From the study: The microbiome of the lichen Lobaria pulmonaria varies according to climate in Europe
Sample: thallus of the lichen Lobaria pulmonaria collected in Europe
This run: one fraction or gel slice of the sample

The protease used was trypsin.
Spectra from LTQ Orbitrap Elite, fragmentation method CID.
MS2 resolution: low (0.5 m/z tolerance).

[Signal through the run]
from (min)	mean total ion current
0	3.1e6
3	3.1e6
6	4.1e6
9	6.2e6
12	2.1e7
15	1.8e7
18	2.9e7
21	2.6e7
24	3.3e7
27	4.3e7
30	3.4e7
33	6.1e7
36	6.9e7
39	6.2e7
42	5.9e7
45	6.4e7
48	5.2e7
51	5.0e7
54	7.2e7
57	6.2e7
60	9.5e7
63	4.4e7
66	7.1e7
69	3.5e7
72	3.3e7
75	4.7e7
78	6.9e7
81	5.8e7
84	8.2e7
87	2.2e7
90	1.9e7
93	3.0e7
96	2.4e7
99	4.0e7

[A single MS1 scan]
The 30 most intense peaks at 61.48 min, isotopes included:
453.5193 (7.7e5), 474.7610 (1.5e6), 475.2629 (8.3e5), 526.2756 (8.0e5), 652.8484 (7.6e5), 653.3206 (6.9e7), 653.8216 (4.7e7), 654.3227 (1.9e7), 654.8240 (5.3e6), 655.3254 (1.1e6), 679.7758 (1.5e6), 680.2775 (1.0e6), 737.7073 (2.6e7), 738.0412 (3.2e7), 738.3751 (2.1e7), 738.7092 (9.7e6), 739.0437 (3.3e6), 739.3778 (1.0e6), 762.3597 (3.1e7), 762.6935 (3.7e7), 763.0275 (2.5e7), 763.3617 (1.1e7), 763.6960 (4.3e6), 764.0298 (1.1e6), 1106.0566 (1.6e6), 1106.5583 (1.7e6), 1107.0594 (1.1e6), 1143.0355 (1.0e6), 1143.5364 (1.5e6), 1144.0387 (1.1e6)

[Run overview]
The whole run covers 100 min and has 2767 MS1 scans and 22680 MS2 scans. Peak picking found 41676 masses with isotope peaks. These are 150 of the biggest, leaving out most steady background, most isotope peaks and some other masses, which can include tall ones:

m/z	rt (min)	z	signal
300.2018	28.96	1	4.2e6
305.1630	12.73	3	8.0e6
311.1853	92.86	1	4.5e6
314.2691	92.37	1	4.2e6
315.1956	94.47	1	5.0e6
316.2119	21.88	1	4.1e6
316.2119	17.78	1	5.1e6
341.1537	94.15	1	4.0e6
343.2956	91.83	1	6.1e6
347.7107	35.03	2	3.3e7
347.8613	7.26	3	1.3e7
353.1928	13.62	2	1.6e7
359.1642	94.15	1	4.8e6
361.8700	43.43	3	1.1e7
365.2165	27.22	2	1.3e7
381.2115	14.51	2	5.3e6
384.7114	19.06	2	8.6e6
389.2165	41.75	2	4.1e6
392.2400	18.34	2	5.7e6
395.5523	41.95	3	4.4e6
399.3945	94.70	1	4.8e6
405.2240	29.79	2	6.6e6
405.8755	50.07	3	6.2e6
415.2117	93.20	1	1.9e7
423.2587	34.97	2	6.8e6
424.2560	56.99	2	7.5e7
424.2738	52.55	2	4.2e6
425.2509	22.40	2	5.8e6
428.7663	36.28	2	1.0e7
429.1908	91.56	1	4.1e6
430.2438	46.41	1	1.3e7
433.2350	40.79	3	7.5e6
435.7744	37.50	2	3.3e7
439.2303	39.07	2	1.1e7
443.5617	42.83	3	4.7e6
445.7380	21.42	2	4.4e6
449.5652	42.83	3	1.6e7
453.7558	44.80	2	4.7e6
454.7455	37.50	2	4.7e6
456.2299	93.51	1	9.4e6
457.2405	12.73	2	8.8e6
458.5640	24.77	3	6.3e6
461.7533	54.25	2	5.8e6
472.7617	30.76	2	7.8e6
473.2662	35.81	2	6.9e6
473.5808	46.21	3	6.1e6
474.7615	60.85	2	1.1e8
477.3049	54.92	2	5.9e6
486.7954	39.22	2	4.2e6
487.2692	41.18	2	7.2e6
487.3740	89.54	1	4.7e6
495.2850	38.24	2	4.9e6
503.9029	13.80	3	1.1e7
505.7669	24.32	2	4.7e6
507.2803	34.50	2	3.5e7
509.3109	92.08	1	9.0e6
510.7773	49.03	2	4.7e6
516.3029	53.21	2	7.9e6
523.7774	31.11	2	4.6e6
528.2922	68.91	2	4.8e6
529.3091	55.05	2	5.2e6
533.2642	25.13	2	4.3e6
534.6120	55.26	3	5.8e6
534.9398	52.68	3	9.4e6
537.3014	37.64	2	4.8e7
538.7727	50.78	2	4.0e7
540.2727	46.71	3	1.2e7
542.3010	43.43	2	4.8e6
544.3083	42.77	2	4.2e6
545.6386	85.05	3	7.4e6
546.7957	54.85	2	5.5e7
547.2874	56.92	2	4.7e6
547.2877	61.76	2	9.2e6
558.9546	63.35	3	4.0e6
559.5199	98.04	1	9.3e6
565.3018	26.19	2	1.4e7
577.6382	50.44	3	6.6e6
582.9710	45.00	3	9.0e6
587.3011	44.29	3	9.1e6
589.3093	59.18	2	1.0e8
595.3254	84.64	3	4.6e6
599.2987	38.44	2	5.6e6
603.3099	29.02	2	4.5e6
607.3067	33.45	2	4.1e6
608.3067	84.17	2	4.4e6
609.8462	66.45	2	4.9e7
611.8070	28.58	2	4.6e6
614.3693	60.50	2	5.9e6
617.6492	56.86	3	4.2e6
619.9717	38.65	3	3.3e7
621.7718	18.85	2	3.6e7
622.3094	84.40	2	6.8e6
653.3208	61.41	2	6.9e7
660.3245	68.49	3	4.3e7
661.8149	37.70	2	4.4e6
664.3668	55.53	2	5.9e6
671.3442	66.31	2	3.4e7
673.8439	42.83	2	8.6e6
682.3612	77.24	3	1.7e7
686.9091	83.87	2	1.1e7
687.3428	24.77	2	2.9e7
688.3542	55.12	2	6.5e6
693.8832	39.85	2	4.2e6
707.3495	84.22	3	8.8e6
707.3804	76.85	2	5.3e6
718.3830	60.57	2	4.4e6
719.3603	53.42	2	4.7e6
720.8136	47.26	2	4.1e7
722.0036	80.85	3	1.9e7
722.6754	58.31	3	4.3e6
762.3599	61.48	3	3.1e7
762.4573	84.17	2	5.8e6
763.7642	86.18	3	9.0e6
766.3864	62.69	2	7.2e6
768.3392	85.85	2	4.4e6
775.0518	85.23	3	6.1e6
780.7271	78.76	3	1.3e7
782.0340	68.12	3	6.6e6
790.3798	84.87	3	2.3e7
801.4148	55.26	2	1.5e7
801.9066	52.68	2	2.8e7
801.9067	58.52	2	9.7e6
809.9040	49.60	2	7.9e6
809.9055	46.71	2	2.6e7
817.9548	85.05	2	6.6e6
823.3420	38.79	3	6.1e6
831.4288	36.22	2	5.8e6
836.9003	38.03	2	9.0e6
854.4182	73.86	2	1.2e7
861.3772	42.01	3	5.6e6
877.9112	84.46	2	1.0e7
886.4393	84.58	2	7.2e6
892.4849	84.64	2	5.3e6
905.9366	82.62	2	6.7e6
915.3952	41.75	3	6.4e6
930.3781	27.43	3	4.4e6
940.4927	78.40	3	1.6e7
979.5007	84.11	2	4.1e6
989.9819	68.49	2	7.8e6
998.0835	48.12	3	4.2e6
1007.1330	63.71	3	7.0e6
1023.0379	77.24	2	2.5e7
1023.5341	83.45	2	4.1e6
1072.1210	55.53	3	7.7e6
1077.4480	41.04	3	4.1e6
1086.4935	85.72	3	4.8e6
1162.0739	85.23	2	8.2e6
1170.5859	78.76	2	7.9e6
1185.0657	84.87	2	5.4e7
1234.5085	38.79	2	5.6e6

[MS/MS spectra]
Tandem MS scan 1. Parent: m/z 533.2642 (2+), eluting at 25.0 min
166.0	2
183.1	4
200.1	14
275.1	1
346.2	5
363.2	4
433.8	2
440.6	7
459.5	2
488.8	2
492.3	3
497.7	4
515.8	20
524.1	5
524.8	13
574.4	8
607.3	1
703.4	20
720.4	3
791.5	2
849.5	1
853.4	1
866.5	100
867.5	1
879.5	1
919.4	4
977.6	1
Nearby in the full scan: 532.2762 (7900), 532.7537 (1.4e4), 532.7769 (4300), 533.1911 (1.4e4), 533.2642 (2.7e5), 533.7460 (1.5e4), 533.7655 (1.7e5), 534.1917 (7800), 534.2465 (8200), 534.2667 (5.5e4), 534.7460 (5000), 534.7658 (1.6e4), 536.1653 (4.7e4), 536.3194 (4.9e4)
Assignment: AQYEDIAQK
ID confidence: very high
Matched peaks: [(574.4, "y5"), (703.4, "y6 +E"), (866.5, "y7 +Y"), (497.7, "y8^2+ +Q"), (200.1, "b2 +AQ"), (363.2, "b3 +Y"), (492.3, "b4 +E"), (607.3, "b5 +D"), (720.4, "b6 +I"), (791.5, "b7 +A"), (919.4, "b8 +Q"), (488.8, "y8-H2O^2+"), (183.1, "b2-NH3"), (524.1, "parent-H2O^2+"), (867.5, "y7 isotope")]

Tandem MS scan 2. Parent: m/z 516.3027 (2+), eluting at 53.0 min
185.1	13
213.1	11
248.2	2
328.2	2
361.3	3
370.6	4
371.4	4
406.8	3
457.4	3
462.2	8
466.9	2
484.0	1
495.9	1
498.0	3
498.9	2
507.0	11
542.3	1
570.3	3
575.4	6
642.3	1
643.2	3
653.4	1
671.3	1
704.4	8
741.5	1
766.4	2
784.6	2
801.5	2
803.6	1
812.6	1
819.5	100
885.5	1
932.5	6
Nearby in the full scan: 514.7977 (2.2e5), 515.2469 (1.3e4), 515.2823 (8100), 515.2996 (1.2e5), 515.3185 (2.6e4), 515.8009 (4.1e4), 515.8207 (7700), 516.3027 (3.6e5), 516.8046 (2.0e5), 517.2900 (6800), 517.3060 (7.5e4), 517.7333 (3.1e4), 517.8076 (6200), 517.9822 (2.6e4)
Assignment: VLDELTLTK
ID confidence: very high
Matched peaks: [(248.2, "y2 +TK"), (361.3, "y3 +L"), (462.2, "y4 +T"), (575.4, "y5 +L"), (704.4, "y6 +E"), (819.5, "y7 +D"), (932.5, "y8 +L"), (466.9, "y8^2+"), (213.1, "b2 +VL"), (328.2, "b3 +D"), (457.4, "b4 +E"), (570.3, "b5 +L"), (885.5, "b8 +TLT"), (766.4, "b7-H2O"), (185.1, "a2"), (507.0, "parent-H2O^2+")]

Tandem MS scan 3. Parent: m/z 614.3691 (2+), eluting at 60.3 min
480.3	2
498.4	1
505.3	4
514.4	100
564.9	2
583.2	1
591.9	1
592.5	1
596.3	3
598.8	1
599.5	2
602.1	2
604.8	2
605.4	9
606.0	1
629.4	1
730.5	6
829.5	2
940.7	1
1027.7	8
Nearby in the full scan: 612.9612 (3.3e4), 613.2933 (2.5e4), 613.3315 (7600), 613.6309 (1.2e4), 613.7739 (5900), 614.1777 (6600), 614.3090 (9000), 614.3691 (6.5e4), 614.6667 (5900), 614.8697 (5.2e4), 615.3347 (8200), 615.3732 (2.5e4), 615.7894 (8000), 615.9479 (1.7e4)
Assignment: VTPTVTDIIIR
ID confidence: very high
Matched peaks: [(514.4, "y4"), (730.5, "y6 +TD"), (829.5, "y7 +V"), (1027.7, "y9 +PT"), (564.9, "y10^2+ +T"), (498.4, "b5"), (505.3, "y9-H2O^2+"), (480.3, "b5-H2O"), (605.4, "parent-H2O^2+")]

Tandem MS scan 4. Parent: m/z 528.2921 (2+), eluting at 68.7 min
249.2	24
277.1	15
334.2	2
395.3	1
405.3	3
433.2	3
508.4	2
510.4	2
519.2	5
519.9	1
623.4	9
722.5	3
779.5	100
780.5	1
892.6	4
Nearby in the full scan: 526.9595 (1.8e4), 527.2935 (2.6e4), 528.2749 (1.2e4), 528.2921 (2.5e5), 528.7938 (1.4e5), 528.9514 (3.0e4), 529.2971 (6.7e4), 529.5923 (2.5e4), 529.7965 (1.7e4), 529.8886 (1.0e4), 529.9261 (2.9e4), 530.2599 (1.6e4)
Assignment: YLGVDLFTK
ID confidence: very high
Matched peaks: [(395.3, "y3 +FTK"), (508.4, "y4 +L"), (623.4, "y5 +D"), (722.5, "y6 +V"), (779.5, "y7 +G"), (892.6, "y8 +L"), (277.1, "b2 +YL"), (334.2, "b3 +G"), (433.2, "b4 +V"), (249.2, "a2"), (405.3, "a4"), (519.2, "parent-H2O^2+")]

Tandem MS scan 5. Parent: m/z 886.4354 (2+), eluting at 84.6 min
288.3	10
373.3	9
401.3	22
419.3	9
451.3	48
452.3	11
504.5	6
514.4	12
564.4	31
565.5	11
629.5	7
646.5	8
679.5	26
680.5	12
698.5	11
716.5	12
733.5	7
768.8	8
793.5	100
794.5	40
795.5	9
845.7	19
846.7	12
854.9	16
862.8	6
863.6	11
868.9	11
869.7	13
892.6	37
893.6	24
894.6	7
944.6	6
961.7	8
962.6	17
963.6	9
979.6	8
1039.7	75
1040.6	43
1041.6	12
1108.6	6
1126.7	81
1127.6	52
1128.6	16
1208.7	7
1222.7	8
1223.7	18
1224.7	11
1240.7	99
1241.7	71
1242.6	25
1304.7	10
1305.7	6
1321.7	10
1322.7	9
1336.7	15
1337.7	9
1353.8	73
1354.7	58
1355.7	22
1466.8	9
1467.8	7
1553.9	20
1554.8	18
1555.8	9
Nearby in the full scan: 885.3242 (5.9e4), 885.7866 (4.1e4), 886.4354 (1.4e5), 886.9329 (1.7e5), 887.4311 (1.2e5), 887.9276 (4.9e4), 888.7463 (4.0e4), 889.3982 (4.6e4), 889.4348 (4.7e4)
Assignment: AM(+15.99)SILNSFVNDIFER
ID confidence: very high
Matched peaks: [(451.3, "y3 +FER"), (564.4, "y4 +I"), (679.5, "y5 +D"), (793.5, "y6 +N"), (892.6, "y7 +V"), (1039.7, "y8 +F"), (1126.7, "y9 +S"), (1240.7, "y10 +N"), (1353.8, "y11 +L"), (1466.8, "y12 +I"), (1553.9, "y13 +S"), (419.3, "b4"), (646.5, "b6 +LN"), (733.5, "b7 +S"), (979.6, "b9 +FV"), (1208.7, "b11 +ND"), (1321.7, "b12 +I"), (1108.6, "y9-H2O"), (1222.7, "y10-H2O"), (1223.7, "y10-NH3"), (1336.7, "y11-NH3"), (288.3, "b3-H2O"), (401.3, "b4-H2O"), (514.4, "b5-H2O"), (629.5, "b6-NH3"), (716.5, "b7-NH3"), (961.7, "b9-H2O"), (962.6, "b9-NH3"), (1304.7, "b12-NH3"), (504.5, "a5"), (452.3, "y3 isotope"), (565.5, "y4 isotope"), (680.5, "y5 isotope"), (794.5, "y6 isotope"), (893.6, "y7 isotope"), (963.6, "b9-NH3 isotope"), (1040.6, "y8 isotope"), (1127.6, "y9 isotope"), (1224.7, "y10-NH3 isotope"), (1241.7, "y10 isotope"), (1305.7, "b12-NH3 isotope"), (1322.7, "b12 isotope"), (1337.7, "y11-NH3 isotope"), (1354.7, "y11 isotope"), (1467.8, "y12 isotope"), (1554.8, "y13 isotope")]

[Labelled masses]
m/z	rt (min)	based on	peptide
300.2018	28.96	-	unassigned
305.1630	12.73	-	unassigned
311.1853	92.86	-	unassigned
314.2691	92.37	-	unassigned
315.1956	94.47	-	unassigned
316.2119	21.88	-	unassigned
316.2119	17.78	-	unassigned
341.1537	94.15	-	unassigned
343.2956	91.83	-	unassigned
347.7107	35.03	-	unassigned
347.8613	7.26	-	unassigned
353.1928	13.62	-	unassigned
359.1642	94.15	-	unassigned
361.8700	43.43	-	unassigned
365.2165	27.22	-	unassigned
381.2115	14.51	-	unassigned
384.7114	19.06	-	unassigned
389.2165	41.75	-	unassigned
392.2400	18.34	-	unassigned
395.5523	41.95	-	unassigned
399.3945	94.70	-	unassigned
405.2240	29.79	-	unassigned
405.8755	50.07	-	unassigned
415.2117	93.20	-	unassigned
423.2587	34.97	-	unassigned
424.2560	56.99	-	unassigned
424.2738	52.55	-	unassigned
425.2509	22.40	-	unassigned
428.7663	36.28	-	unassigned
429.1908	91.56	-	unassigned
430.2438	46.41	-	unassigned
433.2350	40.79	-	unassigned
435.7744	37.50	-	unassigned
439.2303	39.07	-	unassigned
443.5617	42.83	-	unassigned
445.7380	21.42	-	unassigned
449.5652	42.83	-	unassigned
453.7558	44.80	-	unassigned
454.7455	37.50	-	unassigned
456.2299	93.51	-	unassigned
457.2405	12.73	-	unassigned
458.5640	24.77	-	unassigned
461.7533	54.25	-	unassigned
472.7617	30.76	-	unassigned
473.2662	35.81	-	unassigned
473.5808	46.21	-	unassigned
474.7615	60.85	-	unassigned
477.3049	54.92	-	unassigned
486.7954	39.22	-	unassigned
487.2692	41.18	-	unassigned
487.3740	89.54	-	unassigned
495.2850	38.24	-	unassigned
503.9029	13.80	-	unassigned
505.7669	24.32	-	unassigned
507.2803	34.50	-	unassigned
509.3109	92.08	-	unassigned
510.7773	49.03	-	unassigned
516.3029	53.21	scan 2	VLDELTLTK
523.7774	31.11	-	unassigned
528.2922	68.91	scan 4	YLGVDLFTK
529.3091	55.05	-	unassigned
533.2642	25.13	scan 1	AQYEDIAQK
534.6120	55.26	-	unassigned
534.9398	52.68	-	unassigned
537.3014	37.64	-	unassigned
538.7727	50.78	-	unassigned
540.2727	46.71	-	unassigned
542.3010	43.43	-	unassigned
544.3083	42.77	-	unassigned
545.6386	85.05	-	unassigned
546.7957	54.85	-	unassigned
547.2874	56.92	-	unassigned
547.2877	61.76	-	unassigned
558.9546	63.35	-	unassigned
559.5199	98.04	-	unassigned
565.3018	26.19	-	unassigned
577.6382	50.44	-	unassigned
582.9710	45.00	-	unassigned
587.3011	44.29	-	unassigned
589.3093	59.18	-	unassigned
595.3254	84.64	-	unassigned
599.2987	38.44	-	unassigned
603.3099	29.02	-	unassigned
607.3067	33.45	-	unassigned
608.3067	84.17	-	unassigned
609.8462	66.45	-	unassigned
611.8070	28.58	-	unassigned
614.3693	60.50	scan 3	VTPTVTDIIIR
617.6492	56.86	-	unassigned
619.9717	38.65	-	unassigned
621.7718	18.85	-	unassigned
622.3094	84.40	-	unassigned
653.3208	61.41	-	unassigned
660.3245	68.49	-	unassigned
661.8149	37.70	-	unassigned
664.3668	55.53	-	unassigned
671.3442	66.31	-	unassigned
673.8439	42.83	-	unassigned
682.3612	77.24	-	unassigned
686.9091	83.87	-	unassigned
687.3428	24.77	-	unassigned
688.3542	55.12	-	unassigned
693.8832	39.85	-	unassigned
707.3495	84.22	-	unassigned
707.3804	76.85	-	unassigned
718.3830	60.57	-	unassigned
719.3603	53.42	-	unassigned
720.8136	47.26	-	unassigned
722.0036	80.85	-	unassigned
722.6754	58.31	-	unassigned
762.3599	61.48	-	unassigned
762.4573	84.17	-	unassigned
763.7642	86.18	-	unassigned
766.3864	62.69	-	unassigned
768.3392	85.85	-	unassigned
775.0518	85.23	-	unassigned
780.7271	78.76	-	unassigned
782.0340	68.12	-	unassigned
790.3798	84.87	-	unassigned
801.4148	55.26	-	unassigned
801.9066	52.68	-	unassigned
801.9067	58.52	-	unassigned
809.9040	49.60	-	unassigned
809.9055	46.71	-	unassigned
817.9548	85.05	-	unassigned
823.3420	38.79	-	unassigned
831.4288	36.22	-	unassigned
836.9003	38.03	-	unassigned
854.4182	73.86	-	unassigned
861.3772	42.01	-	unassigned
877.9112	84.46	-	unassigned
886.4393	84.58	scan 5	AM(+15.99)SILNSFVNDIFER
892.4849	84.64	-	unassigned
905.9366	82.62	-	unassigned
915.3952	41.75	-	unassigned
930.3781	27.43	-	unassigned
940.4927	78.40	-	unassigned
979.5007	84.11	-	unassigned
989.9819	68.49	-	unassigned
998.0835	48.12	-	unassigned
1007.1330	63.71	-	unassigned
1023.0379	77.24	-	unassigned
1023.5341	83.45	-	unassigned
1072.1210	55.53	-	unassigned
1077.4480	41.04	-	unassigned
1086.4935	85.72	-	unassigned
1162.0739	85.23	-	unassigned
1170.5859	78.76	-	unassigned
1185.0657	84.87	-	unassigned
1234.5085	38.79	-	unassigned